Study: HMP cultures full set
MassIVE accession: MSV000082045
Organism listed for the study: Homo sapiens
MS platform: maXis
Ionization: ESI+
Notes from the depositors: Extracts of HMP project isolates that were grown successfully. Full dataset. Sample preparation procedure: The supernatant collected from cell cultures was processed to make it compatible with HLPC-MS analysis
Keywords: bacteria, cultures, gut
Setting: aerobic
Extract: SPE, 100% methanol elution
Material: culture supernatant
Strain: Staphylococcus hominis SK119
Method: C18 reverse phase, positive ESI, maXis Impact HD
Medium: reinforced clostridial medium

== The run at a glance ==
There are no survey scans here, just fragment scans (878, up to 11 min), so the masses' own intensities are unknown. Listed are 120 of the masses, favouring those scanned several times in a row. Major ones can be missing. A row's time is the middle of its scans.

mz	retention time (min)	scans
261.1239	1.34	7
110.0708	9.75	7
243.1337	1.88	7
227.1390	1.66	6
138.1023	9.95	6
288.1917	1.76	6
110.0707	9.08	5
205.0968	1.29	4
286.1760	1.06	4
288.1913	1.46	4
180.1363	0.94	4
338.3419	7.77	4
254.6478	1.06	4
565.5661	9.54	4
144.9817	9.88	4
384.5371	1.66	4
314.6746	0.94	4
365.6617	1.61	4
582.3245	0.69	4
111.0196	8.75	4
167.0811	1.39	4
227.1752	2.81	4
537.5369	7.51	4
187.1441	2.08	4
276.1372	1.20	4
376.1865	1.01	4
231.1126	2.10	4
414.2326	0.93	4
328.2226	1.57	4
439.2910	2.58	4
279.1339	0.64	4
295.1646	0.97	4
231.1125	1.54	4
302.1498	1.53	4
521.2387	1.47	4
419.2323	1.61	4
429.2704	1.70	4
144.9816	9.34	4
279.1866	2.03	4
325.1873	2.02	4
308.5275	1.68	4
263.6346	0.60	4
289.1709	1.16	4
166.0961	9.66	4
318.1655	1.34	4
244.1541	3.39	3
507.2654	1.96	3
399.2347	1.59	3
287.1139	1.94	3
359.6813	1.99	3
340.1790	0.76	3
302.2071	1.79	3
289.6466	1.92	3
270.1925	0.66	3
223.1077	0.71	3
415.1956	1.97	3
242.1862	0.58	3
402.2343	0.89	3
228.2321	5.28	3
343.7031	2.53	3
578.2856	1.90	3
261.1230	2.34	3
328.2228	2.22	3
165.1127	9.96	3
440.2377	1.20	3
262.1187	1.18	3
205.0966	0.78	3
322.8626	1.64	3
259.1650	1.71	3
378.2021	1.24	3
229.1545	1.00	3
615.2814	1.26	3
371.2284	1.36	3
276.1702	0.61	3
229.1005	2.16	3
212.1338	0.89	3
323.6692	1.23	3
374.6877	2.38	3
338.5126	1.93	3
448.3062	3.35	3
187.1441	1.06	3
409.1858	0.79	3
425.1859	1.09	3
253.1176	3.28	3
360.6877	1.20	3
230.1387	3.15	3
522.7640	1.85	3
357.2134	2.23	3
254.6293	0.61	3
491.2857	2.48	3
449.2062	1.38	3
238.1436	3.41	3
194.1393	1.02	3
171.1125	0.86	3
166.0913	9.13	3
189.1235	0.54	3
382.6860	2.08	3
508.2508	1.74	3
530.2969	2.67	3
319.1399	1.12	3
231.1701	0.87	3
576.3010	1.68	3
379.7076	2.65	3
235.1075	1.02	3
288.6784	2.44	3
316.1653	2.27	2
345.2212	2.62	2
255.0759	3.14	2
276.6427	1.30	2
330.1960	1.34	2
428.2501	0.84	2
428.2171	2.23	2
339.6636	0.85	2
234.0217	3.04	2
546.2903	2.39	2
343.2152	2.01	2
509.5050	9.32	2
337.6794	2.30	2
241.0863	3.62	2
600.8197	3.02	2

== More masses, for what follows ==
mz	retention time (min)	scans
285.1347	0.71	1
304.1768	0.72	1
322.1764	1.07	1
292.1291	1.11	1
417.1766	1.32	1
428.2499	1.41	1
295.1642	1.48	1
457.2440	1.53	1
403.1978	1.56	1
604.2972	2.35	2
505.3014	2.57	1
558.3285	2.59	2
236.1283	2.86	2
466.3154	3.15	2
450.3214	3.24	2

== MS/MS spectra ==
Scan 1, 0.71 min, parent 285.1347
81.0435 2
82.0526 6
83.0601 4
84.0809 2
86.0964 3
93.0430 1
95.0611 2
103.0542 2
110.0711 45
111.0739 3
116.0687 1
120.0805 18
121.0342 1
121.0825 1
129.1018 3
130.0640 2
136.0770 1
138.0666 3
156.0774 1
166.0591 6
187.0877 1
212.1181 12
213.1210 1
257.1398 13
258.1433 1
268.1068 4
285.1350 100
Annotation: Likely CYCLO(-HIS-PHE), O=C1NC(Cc2cnc[nH]2)C(=O)NC1Cc1ccccc1 or a close isomer (C15H16N4O2, [M+H]+). Confidence 0.70.
Peaks:
83.0601 = C4H7N2+
84.0809 = C5H10N+
86.0964 = C5H12N+
110.0711 = C5H8N3+
130.0640 = C9H8N+
166.0591 = C7H8N3O2+
212.1181 = C13H14N3+
257.1398 = C14H17N4O+
268.1068 = C15H14N3O2+
285.1350 = precursor

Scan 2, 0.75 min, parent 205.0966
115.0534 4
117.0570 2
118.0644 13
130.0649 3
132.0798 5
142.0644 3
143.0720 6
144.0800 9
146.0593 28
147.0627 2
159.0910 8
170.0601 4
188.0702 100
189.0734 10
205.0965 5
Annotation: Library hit: Tryptophan; C11H12N2O2; [M+H]+; NC(Cc1c[nH]c2ccccc12)C(=O)O. Alternative with the same formula: O=C(O)CNCc1c[nH]c2ccccc12. Class: Indoles and derivatives.
Peaks:
115.0534 = C9H7+
118.0644 = C8H8N+
130.0649 = C9H8N+
132.0798 = C9H10N+
142.0644 = C10H8N+
144.0800 = C10H10N+
146.0593 = C9H8NO+
159.0910 = C10H11N2+
170.0601 = C11H8NO+
188.0702 = C11H10NO2+
205.0965 = precursor

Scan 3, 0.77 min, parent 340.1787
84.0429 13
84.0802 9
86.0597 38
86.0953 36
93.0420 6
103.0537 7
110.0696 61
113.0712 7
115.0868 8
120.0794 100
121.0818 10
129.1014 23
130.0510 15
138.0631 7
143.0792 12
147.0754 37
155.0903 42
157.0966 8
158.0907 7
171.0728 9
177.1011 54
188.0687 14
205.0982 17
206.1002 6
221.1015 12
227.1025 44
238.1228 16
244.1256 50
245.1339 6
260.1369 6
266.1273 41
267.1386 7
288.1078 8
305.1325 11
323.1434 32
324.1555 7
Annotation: Tentatively Alogliptin, Cn1c(=O)cc(N2CCCC(N)C2)n(Cc2ccccc2C#N)c1=O or a related isomer (C18H21N5O2, [M+H]+). This scan alone may not settle the call. Confidence 0.61.
Chance of each structure for C18H21N5O2 [M+H]+:
0.33 Alogliptin, Cn1c(=O)cc(N2CCCC(N)C2)n(Cc2ccccc2C#N)c1=O
0.67 something else
Peaks:
84.0802 = C5H10N+
86.0597 = C4H8NO+
86.0953 = C5H12N+
103.0537 = C8H7+
110.0696 = C5H8N3+
113.0712 = C5H9N2O+
115.0868 = C5H11N2O+
130.0510 = C8H6N2+•
158.0907 = C6H12N3O2+
177.1011 = C10H13N2O+
188.0687 = C11H10NO2+
221.1015 = C10H13N4O2+
227.1025 = C13H13N3O+•
238.1228 = C16H16NO+
260.1369 = C14H18N3O2+
266.1273 = C16H16N3O+

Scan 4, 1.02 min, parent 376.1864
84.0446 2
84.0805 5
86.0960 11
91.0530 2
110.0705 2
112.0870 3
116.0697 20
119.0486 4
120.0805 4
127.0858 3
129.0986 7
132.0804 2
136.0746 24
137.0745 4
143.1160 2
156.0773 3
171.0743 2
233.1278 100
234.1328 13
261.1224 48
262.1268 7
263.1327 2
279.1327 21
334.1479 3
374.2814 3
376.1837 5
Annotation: Likely Pro-Tyr-Pro, O=C(NC(Cc1ccc(O)cc1)C(=O)N1CCCC1C(=O)O)C1CCCN1 or a close isomer (C19H25N3O5, [M+H]+). Confidence 0.72.
Peaks:
84.0805 = C5H10N+
86.0960 = C5H12N+
116.0697 = C5H10NO2+
119.0486 = C8H7O+
136.0746 = C8H10NO+
233.1278 = C13H17N2O2+
261.1224 = C14H17N2O3+
279.1327 = C14H19N2O4+
376.1837 = precursor

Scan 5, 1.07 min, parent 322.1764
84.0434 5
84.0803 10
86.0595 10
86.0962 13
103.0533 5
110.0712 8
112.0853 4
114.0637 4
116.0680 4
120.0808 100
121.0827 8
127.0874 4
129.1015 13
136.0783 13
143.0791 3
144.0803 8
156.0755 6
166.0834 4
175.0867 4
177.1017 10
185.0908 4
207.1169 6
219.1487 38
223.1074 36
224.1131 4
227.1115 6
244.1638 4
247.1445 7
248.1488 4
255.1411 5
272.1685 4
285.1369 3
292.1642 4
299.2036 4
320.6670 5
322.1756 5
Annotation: Tentatively Val-Phe-Gly, CC(C)C(N)C(=O)NC(Cc1ccccc1)C(=O)NCC(=O)O or a related isomer (C16H23N3O4, [M+H]+). Confidence 0.65.
Peaks:
84.0434 = C4H6NO+
84.0803 = C5H10N+
86.0595 = C4H8NO+
86.0962 = C5H12N+
103.0533 = C8H7+
110.0712 = C5H8N3+
144.0803 = C10H10N+
156.0755 = C6H10N3O2+
177.1017 = C10H13N2O+
219.1487 = C13H19N2O+
223.1074 = C11H15N2O3+
247.1445 = C14H19N2O2+
322.1756 = precursor

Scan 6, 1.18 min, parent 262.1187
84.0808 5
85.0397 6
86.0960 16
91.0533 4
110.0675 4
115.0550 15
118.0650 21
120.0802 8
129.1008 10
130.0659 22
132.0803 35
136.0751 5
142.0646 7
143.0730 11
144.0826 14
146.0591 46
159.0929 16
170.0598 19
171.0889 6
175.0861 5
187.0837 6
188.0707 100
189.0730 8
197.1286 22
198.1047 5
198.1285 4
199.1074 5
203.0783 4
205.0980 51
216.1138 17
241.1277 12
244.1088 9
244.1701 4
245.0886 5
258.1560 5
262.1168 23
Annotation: Tentatively Glycyl-tryptophan, NCC(=O)NC(Cc1c[nH]c2ccccc12)C(=O)O or a related isomer (C13H15N3O3, [M+H]+). Confidence 0.67. Likely class: Carboxylic acids and derivatives.
Peaks:
84.0808 = C5H10N+
85.0397 = C3H5N2O+
86.0960 = C5H12N+
91.0533 = C7H7+
118.0650 = C8H8N+
132.0803 = C9H10N+
136.0751 = C8H10NO+
142.0646 = C10H8N+
143.0730 = C10H9N+•
146.0591 = C9H8NO+
170.0598 = C11H8NO+
175.0861 = C10H11N2O+
188.0707 = C11H10NO2+
262.1168 = precursor

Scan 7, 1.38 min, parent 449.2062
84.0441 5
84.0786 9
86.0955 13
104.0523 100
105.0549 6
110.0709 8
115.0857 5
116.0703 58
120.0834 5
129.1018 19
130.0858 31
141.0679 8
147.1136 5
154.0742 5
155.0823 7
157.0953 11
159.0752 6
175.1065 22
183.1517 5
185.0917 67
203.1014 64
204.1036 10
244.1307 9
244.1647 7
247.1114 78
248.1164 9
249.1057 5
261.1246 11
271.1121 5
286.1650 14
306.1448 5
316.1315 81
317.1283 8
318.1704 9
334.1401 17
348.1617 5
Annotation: Likely CSCCC(NC(=O)C(NC(=O)C(N)C(C)O)C(C)O)C(=O)N1CCCC1C(=O)O or a close isomer (C18H32N4O7S, [M+H]+). Confidence 0.76. Likely class: Carboxylic acids and derivatives.
Peaks:
84.0441 = C4H6NO+
86.0955 = C5H12N+
104.0523 = C4H10NS+
110.0709 = C5H8N3+
115.0857 = C5H11N2O+
116.0703 = C5H10NO2+
130.0858 = C6H12NO2+
141.0679 = C11H9+
157.0953 = C7H13N2O2+
159.0752 = C6H11N2O3+
175.1065 = C7H15N2O3+
185.0917 = C8H13N2O3+
203.1014 = C8H15N2O4+
244.1647 = C11H22N3O3+
247.1114 = C10H19N2O3S+
249.1057 = C9H17N2O6+
261.1246 = C11H21N2O3S+
286.1650 = C14H24NO5+
316.1315 = C13H22N3O4S+
318.1704 = C15H28NO4S+

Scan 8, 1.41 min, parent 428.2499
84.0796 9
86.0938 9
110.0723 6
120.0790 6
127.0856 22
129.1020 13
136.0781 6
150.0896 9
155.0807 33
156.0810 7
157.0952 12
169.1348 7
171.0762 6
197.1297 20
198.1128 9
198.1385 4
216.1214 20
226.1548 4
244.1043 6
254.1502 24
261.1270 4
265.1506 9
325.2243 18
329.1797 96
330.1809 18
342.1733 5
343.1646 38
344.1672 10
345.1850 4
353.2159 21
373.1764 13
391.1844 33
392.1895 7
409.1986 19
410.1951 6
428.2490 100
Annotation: Likely CC(C)C(N)C(=O)N1CCCC1C(=O)NCC(=O)NC(C(=O)NCC(=O)O)C(C)C or a close isomer (C19H33N5O6, [M+H]+). Confidence 0.72. Likely class: Polypeptides.
Peaks:
84.0796 = C5H10N+
127.0856 = C6H11N2O+
150.0896 = C9H12NO+
155.0807 = C7H11N2O2+
156.0810 = C11H10N+
171.0762 = C7H11N2O3+
198.1128 = C10H16NO3+
216.1214 = C10H18NO4+
226.1548 = C11H20N3O2+
329.1797 = C14H25N4O5+
342.1733 = C14H24N5O5+
353.2159 = C17H29N4O4+
428.2490 = precursor

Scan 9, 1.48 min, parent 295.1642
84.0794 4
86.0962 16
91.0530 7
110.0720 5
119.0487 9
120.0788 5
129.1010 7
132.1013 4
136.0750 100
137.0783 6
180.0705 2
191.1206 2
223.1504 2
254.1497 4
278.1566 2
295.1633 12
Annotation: Tentative: H-Tyr-Leu-OH (C15H22N2O4, [M+H]+), CC(C)CC(NC(=O)C(N)Cc1ccc(O)cc1)C(=O)O, or a close isomer. Could also be H-Tyr-Ile-OH (CCC(C)C(NC(=O)C(N)Cc1ccc(O)cc1)C(=O)O).
Peaks:
84.0794 = C5H10N+
86.0962 = C5H12N+
91.0530 = C7H7+
119.0487 = C8H7O+
132.1013 = C6H14NO2+
136.0750 = C8H10NO+
295.1633 = precursor

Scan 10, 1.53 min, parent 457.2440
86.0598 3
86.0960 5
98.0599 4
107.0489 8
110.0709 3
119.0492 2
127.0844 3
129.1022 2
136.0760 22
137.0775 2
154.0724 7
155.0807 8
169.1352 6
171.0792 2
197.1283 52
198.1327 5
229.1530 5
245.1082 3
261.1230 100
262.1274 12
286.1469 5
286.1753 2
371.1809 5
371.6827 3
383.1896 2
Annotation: Tentatively Mabetailiamide, CC(C)C1NC(=O)C2CCCN2C(=O)C(Cc2ccc(O)cc2)NC(=O)C2CCCN2C1=O or a related isomer (C24H32N4O5, [M+H]+). Confidence 0.57. Likely class: Carboxylic acids and derivatives.
Peaks:
86.0960 = C5H12N+
98.0599 = C5H8NO+
107.0489 = C7H7O+
136.0760 = C8H10NO+
155.0807 = C7H11N2O2+
197.1283 = C10H17N2O2+
229.1530 = C11H21N2O3+
261.1230 = C14H17N2O3+
371.1809 = C22H27O5+

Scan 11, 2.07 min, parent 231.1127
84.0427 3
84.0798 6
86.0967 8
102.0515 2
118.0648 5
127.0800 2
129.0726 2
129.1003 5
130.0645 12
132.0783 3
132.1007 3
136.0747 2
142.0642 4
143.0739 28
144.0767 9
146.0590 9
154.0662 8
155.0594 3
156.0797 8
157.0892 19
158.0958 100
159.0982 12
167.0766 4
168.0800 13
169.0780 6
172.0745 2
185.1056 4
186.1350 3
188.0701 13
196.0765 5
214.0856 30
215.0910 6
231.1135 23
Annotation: Tentative: Tetrahydroharman-3-carboxylic acid (C13H14N2O2, [M+H]+), c12[nH]c3ccccc3c1CC(C(=O)O)NC2C, or a close isomer.
Peaks:
118.0648 = C8H8N+
130.0645 = C9H8N+
142.0642 = C10H8N+
146.0590 = C9H8NO+
156.0797 = C11H10N+
158.0958 = C11H12N+
168.0800 = C12H10N+
172.0745 = C11H10NO+
185.1056 = C12H13N2+
188.0701 = C11H10NO2+
214.0856 = C13H12NO2+
231.1135 = precursor

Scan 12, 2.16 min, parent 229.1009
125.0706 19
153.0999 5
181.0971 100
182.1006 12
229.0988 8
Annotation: Tentatively cyclo(methionylpropyl), CSCCC1NC(=O)C2CCCN2C1=O or a related isomer (C10H16N2O2S, [M+H]+). Confidence 0.60.
Peaks:
125.0706 = C6H9N2O+
181.0971 = C9H13N2O2+
229.0988 = precursor

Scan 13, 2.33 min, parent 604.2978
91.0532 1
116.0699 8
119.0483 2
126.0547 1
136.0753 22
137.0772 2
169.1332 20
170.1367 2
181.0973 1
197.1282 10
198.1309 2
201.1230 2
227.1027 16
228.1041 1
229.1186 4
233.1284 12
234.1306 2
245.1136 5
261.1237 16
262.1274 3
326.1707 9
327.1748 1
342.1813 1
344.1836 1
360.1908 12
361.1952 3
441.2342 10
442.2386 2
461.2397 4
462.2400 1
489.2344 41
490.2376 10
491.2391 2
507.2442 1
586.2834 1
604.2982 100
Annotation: Likely beta-casochemotide-1, CC(C)C(NC(=O)C1CCCN1C(=O)C(N)Cc1ccc(O)cc1)C(=O)NC(CCC(=O)O)C(=O)N1CCCC1C(=O)O or a close isomer (C29H41N5O9, [M+H]+). Confidence 0.78. Likely class: Polypeptides.
Peaks:
116.0699 = C5H10NO2+
119.0483 = C8H7O+
136.0753 = C8H10NO+
169.1332 = C9H17N2O+
197.1282 = C10H17N2O2+
201.1230 = C9H17N2O3+
227.1027 = C10H15N2O4+
229.1186 = C10H17N2O4+
233.1284 = C13H17N2O2+
245.1136 = C10H17N2O5+
261.1237 = C14H17N2O3+
360.1908 = C19H26N3O4+
604.2982 = precursor

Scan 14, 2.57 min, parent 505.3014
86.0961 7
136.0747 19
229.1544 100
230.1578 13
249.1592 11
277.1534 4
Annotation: Tentatively CCC(C)C(NC(=O)C1CCCN1C(=O)C(NC(=O)C(N)Cc1ccc(O)cc1)C(C)CC)C(=O)O or a related isomer (C26H40N4O6, [M+H]+). Confidence 0.53. Likely class: Polypeptides.
Chance of each structure for C26H40N4O6 [M+H]+:
0.38 CCC(C)C(NC(=O)C1CCCN1C(=O)C(NC(=O)C(N)Cc1ccc(O)cc1)C(C)CC)C(=O)O
0.03 CCC(C)C(NC(=O)C1CCCN1C(=O)C(CC(C)C)NC(=O)C(N)Cc1ccc(O)cc1)C(=O)O (in silico)
0.03 CCC(C)C(NC(=O)C(N)Cc1ccc(O)cc1)C(=O)N1CCCC1C(=O)NC(CC(C)C)C(=O)O (in silico)
0.56 something else
Peaks:
86.0961 = C5H12N+
136.0747 = C8H10NO+
229.1544 = C11H21N2O3+
249.1592 = C14H21N2O2+

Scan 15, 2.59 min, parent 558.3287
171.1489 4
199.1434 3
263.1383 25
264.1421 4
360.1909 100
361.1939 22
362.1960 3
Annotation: Likely CC(C)C(N)C(=O)NC(C(=O)N1CCCC1C(=O)N1CCCC1C(=O)NC(Cc1ccccc1)C(=O)O)C(C)C or a close isomer (C29H43N5O6, [M+H]+). Confidence 0.78. Likely class: Polypeptides.
Peaks:
263.1383 = C14H19N2O3+
360.1909 = C19H26N3O4+

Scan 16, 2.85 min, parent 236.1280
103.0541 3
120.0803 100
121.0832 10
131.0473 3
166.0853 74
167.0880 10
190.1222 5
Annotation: [M+H]+ of Phe-C4:0 (C13H17NO3); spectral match. CCCC(=O)NC(Cc1ccccc1)C(=O)O.
Peaks:
103.0541 = C8H7+
131.0473 = C9H7O+
166.0853 = C9H12NO2+ (*NC(Cc1ccccc1)C(=O)O)
190.1222 = C12H16NO+

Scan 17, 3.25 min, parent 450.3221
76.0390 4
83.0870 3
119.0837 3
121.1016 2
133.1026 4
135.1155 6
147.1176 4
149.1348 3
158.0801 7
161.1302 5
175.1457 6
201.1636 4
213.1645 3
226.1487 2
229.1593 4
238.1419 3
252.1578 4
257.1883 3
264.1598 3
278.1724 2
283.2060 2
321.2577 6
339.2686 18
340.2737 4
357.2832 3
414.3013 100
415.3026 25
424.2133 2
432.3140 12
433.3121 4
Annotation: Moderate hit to Glycoursodeoxycholic acid, CC(CCC(=O)NCC(=O)O)C1CCC2C3C(O)CC4CC(O)CCC4(C)C3CCC12C; C26H43NO5 as [M+H]+. The formula is firmer than the structure. Could also be glycodeoxycholic acid (CC(CCC(=O)NCC(=O)O)C1CCC2C3CCC4CC(O)CCC4(C)C3CC(O)C12C).
Peaks:
121.1016 = C9H13+
135.1155 = C10H15+
158.0801 = C7H12NO3+
201.1636 = C15H21+
238.1419 = C13H20NO3+
252.1578 = C14H22NO3+
257.1883 = C18H25O+
321.2577 = C24H33+
339.2686 = C24H35O+
414.3013 = C26H40NO3+

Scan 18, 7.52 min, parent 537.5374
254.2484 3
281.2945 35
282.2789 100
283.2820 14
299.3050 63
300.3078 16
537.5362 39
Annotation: Tentatively N-[2-(hexadecanoylamino)ethyl]hexadecanamide, CCCCCCCCCCCCCCCC(=O)NCCNC(=O)CCCCCCCCCCCCCCC or a related isomer (C34H68N2O2, [M+H]+). Confidence 0.68. Likely class: Fatty Acyls.
Peaks:
281.2945 = C18H37N2+
282.2789 = C18H36NO+
299.3050 = C18H39N2O+
537.5362 = precursor

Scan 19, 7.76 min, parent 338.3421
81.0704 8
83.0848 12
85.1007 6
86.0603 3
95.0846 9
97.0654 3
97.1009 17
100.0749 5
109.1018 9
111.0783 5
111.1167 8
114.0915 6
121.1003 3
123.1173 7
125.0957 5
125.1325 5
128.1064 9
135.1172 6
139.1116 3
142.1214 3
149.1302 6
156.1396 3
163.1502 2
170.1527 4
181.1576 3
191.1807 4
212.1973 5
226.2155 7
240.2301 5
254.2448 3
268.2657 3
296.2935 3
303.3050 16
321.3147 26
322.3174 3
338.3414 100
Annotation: Lipid FA 22:1 amide (C22H43NO, [M+H]+), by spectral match. Double-bond position and branching are not determined. Belongs to fatty acid amide.
Peaks:
81.0704 = C6H9+
83.0848 = C6H11+
85.1007 = C6H13+
86.0603 = C4H8NO+
95.0846 = C7H11+
97.0654 = C6H9O+
97.1009 = C7H13+
100.0749 = C5H10NO+
109.1018 = C8H13+
111.1167 = C8H15+
114.0915 = C6H12NO+
121.1003 = C9H13+
123.1173 = C9H15+
125.0957 = C8H13O+
125.1325 = C9H17+
128.1064 = C7H14NO+
135.1172 = C10H15+
139.1116 = C9H15O+
142.1214 = C8H16NO+
170.1527 = C10H20NO+
226.2155 = C14H28NO+
240.2301 = C15H30NO+
254.2448 = C16H32NO+
303.3050 = C22H39+
321.3147 = C22H41O+
338.3414 = precursor

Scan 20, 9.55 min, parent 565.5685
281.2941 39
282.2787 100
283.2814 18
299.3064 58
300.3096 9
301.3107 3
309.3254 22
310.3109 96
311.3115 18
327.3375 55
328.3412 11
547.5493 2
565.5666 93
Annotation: Likely N-[2-(hexadecanoylamino)ethyl]octadecanamide, CCCCCCCCCCCCCCCCCC(=O)NCCNC(=O)CCCCCCCCCCCCCCC or a close isomer (C36H72N2O2, [M+H]+). Confidence 0.73. Likely class: Fatty Acyls.
Peaks:
281.2941 = C18H37N2+
282.2787 = C18H36NO+
299.3064 = C18H39N2O+
309.3254 = C20H41N2+
310.3109 = C20H40NO+
327.3375 = C20H43N2O+
565.5666 = precursor

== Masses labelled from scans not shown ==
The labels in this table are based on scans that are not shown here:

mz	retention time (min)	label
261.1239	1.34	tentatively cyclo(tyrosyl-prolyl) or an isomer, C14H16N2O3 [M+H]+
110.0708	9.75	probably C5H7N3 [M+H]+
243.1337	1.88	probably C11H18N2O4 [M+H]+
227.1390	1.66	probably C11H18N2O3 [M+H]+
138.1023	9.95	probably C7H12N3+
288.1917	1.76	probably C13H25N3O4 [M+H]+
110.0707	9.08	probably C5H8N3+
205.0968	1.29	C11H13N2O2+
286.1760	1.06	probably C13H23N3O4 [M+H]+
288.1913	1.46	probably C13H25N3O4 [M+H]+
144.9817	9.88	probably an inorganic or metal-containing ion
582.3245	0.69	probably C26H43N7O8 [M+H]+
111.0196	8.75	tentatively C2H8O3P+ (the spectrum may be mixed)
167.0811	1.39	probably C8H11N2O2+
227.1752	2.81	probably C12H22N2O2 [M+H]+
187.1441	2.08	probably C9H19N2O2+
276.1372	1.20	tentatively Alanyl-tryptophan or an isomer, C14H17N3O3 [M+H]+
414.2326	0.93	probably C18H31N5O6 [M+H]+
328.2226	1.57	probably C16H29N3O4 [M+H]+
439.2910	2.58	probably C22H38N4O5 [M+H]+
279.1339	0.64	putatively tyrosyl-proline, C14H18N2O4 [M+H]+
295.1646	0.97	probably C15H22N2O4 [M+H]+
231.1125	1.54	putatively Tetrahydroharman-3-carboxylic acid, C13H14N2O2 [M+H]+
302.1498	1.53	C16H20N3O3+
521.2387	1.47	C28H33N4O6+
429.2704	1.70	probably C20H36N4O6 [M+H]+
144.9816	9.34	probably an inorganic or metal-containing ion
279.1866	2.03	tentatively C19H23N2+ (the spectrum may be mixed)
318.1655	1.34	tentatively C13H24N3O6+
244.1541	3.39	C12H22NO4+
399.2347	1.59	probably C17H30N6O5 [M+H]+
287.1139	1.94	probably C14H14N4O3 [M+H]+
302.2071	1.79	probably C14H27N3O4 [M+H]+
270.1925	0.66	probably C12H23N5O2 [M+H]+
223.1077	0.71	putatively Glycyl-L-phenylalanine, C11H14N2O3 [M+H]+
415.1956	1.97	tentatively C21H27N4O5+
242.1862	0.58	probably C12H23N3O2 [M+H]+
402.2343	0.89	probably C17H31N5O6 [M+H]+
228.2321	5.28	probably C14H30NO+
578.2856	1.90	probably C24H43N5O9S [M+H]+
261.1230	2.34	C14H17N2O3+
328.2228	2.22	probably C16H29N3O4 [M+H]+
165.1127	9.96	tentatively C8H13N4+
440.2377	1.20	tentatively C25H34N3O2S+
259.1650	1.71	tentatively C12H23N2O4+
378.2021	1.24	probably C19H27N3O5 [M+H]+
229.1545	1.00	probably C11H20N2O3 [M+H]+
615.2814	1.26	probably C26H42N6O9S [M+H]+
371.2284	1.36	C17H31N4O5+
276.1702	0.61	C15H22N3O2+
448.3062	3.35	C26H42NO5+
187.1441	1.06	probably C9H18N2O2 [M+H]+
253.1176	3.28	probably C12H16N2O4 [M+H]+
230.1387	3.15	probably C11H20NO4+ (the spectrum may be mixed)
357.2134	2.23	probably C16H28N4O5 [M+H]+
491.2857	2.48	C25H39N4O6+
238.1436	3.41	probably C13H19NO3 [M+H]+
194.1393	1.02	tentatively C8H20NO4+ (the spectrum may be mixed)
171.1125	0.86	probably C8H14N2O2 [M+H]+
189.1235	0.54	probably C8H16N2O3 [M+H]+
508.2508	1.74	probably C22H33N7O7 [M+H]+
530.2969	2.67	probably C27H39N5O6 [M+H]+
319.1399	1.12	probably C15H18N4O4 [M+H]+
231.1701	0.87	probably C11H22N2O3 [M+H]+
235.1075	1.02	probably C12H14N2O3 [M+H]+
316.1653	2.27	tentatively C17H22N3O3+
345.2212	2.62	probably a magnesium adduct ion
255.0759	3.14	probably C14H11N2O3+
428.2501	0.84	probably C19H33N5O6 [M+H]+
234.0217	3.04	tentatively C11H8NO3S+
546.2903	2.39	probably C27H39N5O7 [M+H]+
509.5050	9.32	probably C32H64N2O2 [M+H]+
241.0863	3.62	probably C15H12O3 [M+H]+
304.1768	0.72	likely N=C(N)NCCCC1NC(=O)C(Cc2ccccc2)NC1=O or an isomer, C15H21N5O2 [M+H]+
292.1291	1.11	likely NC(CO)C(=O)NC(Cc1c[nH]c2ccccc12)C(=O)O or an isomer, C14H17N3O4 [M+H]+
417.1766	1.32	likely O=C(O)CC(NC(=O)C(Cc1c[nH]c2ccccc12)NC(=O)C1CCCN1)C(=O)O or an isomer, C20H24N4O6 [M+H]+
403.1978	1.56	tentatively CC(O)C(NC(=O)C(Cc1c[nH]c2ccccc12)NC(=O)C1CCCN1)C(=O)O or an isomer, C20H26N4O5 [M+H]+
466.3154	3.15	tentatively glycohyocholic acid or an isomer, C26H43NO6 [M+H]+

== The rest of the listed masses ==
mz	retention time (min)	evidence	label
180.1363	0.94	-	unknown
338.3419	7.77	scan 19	putatively FA 22:1 amide, C22H43NO [M+H]+, usually a lab contaminant
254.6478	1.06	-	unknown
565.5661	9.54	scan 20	likely N-[2-(hexadecanoylamino)ethyl]octadecanamide or an isomer, C36H72N2O2 [M+H]+, usually a lab contaminant
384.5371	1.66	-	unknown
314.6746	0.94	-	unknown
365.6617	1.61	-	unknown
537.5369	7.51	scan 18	tentatively N-[2-(hexadecanoylamino)ethyl]hexadecanamide or an isomer, C34H68N2O2 [M+H]+, usually a lab contaminant
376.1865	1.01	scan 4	likely Pro-Tyr-Pro or an isomer, C19H25N3O5 [M+H]+
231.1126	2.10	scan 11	tentatively Tetrahydroharman-3-carboxylic acid or an isomer, C13H14N2O2 [M+H]+
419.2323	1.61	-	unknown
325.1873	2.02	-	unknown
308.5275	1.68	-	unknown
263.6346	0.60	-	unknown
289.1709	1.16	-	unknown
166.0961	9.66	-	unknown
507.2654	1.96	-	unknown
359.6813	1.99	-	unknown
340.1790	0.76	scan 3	tentatively Alogliptin or an isomer, C18H21N5O2 [M+H]+
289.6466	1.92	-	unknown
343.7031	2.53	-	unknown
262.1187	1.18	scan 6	tentatively Glycyl-tryptophan or an isomer, C13H15N3O3 [M+H]+
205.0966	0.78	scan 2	putatively Tryptophan or an isomer, C11H12N2O2 [M+H]+
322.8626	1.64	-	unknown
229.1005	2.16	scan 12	tentatively cyclo(methionylpropyl) or an isomer, C10H16N2O2S [M+H]+
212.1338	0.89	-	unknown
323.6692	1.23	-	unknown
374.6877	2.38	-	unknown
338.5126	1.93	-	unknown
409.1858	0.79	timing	probably [2M+H]+ of the molecule that gives 205.0966 (putatively Tryptophan or an isomer)
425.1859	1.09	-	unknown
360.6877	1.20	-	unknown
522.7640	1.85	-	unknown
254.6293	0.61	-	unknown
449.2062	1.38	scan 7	likely CSCCC(NC(=O)C(NC(=O)C(N)C(C)O)C(C)O)C(=O)N1CCCC1C(=O)O or an isomer, C18H32N4O7S [M+H]+
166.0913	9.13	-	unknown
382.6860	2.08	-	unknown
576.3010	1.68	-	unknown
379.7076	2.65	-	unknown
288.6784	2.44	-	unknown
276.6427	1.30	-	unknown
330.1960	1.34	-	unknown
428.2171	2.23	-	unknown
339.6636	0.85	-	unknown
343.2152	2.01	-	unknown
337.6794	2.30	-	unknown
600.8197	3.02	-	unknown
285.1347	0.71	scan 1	likely CYCLO(-HIS-PHE) or an isomer, C15H16N4O2 [M+H]+
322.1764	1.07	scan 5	tentatively Val-Phe-Gly or an isomer, C16H23N3O4 [M+H]+
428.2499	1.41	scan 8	likely CC(C)C(N)C(=O)N1CCCC1C(=O)NCC(=O)NC(C(=O)NCC(=O)O)C(C)C or an isomer, C19H33N5O6 [M+H]+
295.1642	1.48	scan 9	tentatively H-Tyr-Leu-OH or an isomer, C15H22N2O4 [M+H]+
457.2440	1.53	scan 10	tentatively Mabetailiamide or an isomer, C24H32N4O5 [M+H]+
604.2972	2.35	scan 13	likely beta-casochemotide-1 or an isomer, C29H41N5O9 [M+H]+
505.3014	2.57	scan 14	tentatively CCC(C)C(NC(=O)C1CCCN1C(=O)C(NC(=O)C(N)Cc1ccc(O)cc1)C(C)CC)C(=O)O or an isomer, C26H40N4O6 [M+H]+
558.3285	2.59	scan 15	likely CC(C)C(N)C(=O)NC(C(=O)N1CCCC1C(=O)N1CCCC1C(=O)NC(Cc1ccccc1)C(=O)O)C(C)C or an isomer, C29H43N5O6 [M+H]+
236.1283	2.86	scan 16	putatively Phe-C4:0, C13H17NO3 [M+H]+
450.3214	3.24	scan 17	tentatively Glycoursodeoxycholic acid or an isomer, C26H43NO5 [M+H]+

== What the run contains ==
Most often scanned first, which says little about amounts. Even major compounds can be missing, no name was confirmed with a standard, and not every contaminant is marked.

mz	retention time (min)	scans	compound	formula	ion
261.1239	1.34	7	tentatively cyclo(tyrosyl-prolyl) or an isomer	C14H16N2O3	[M+H]+
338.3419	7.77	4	putatively FA 22:1 amide, usually a lab contaminant	C22H43NO	[M+H]+
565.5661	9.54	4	likely N-[2-(hexadecanoylamino)ethyl]octadecanamide or an isomer, usually a lab contaminant	C36H72N2O2	[M+H]+
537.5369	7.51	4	tentatively N-[2-(hexadecanoylamino)ethyl]hexadecanamide or an isomer, usually a lab contaminant	C34H68N2O2	[M+H]+
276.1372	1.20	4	tentatively Alanyl-tryptophan or an isomer	C14H17N3O3	[M+H]+
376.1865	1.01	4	likely Pro-Tyr-Pro or an isomer	C19H25N3O5	[M+H]+
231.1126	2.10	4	tentatively Tetrahydroharman-3-carboxylic acid or an isomer	C13H14N2O2	[M+H]+
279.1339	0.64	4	putatively tyrosyl-proline	C14H18N2O4	[M+H]+
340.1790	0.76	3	tentatively Alogliptin or an isomer	C18H21N5O2	[M+H]+
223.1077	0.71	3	putatively Glycyl-L-phenylalanine	C11H14N2O3	[M+H]+
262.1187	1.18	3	tentatively Glycyl-tryptophan or an isomer	C13H15N3O3	[M+H]+
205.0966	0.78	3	putatively Tryptophan or an isomer	C11H12N2O2	[M+H]+
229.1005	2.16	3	tentatively cyclo(methionylpropyl) or an isomer	C10H16N2O2S	[M+H]+
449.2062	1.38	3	likely CSCCC(NC(=O)C(NC(=O)C(N)C(C)O)C(C)O)C(=O)N1CCCC1C(=O)O or an isomer	C18H32N4O7S	[M+H]+
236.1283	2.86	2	putatively Phe-C4:0	C13H17NO3	[M+H]+
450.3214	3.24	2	tentatively Glycoursodeoxycholic acid or an isomer	C26H43NO5	[M+H]+
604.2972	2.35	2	likely beta-casochemotide-1 or an isomer	C29H41N5O9	[M+H]+
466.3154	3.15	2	tentatively glycohyocholic acid or an isomer	C26H43NO6	[M+H]+
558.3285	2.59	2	likely CC(C)C(N)C(=O)NC(C(=O)N1CCCC1C(=O)N1CCCC1C(=O)NC(Cc1ccccc1)C(=O)O)C(C)C or an isomer	C29H43N5O6	[M+H]+
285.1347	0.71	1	likely CYCLO(-HIS-PHE) or an isomer	C15H16N4O2	[M+H]+
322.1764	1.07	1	tentatively Val-Phe-Gly or an isomer	C16H23N3O4	[M+H]+
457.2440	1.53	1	tentatively Mabetailiamide or an isomer	C24H32N4O5	[M+H]+
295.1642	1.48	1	tentatively H-Tyr-Leu-OH or an isomer	C15H22N2O4	[M+H]+
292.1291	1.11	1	likely NC(CO)C(=O)NC(Cc1c[nH]c2ccccc12)C(=O)O or an isomer	C14H17N3O4	[M+H]+
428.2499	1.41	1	likely CC(C)C(N)C(=O)N1CCCC1C(=O)NCC(=O)NC(C(=O)NCC(=O)O)C(C)C or an isomer	C19H33N5O6	[M+H]+
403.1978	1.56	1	tentatively CC(O)C(NC(=O)C(Cc1c[nH]c2ccccc12)NC(=O)C1CCCN1)C(=O)O or an isomer	C20H26N4O5	[M+H]+
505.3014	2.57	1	tentatively CCC(C)C(NC(=O)C1CCCN1C(=O)C(NC(=O)C(N)Cc1ccc(O)cc1)C(C)CC)C(=O)O or an isomer	C26H40N4O6	[M+H]+
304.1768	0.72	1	likely N=C(N)NCCCC1NC(=O)C(Cc2ccccc2)NC1=O or an isomer	C15H21N5O2	[M+H]+
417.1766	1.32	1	likely O=C(O)CC(NC(=O)C(Cc1c[nH]c2ccccc12)NC(=O)C1CCCN1)C(=O)O or an isomer	C20H24N4O6	[M+H]+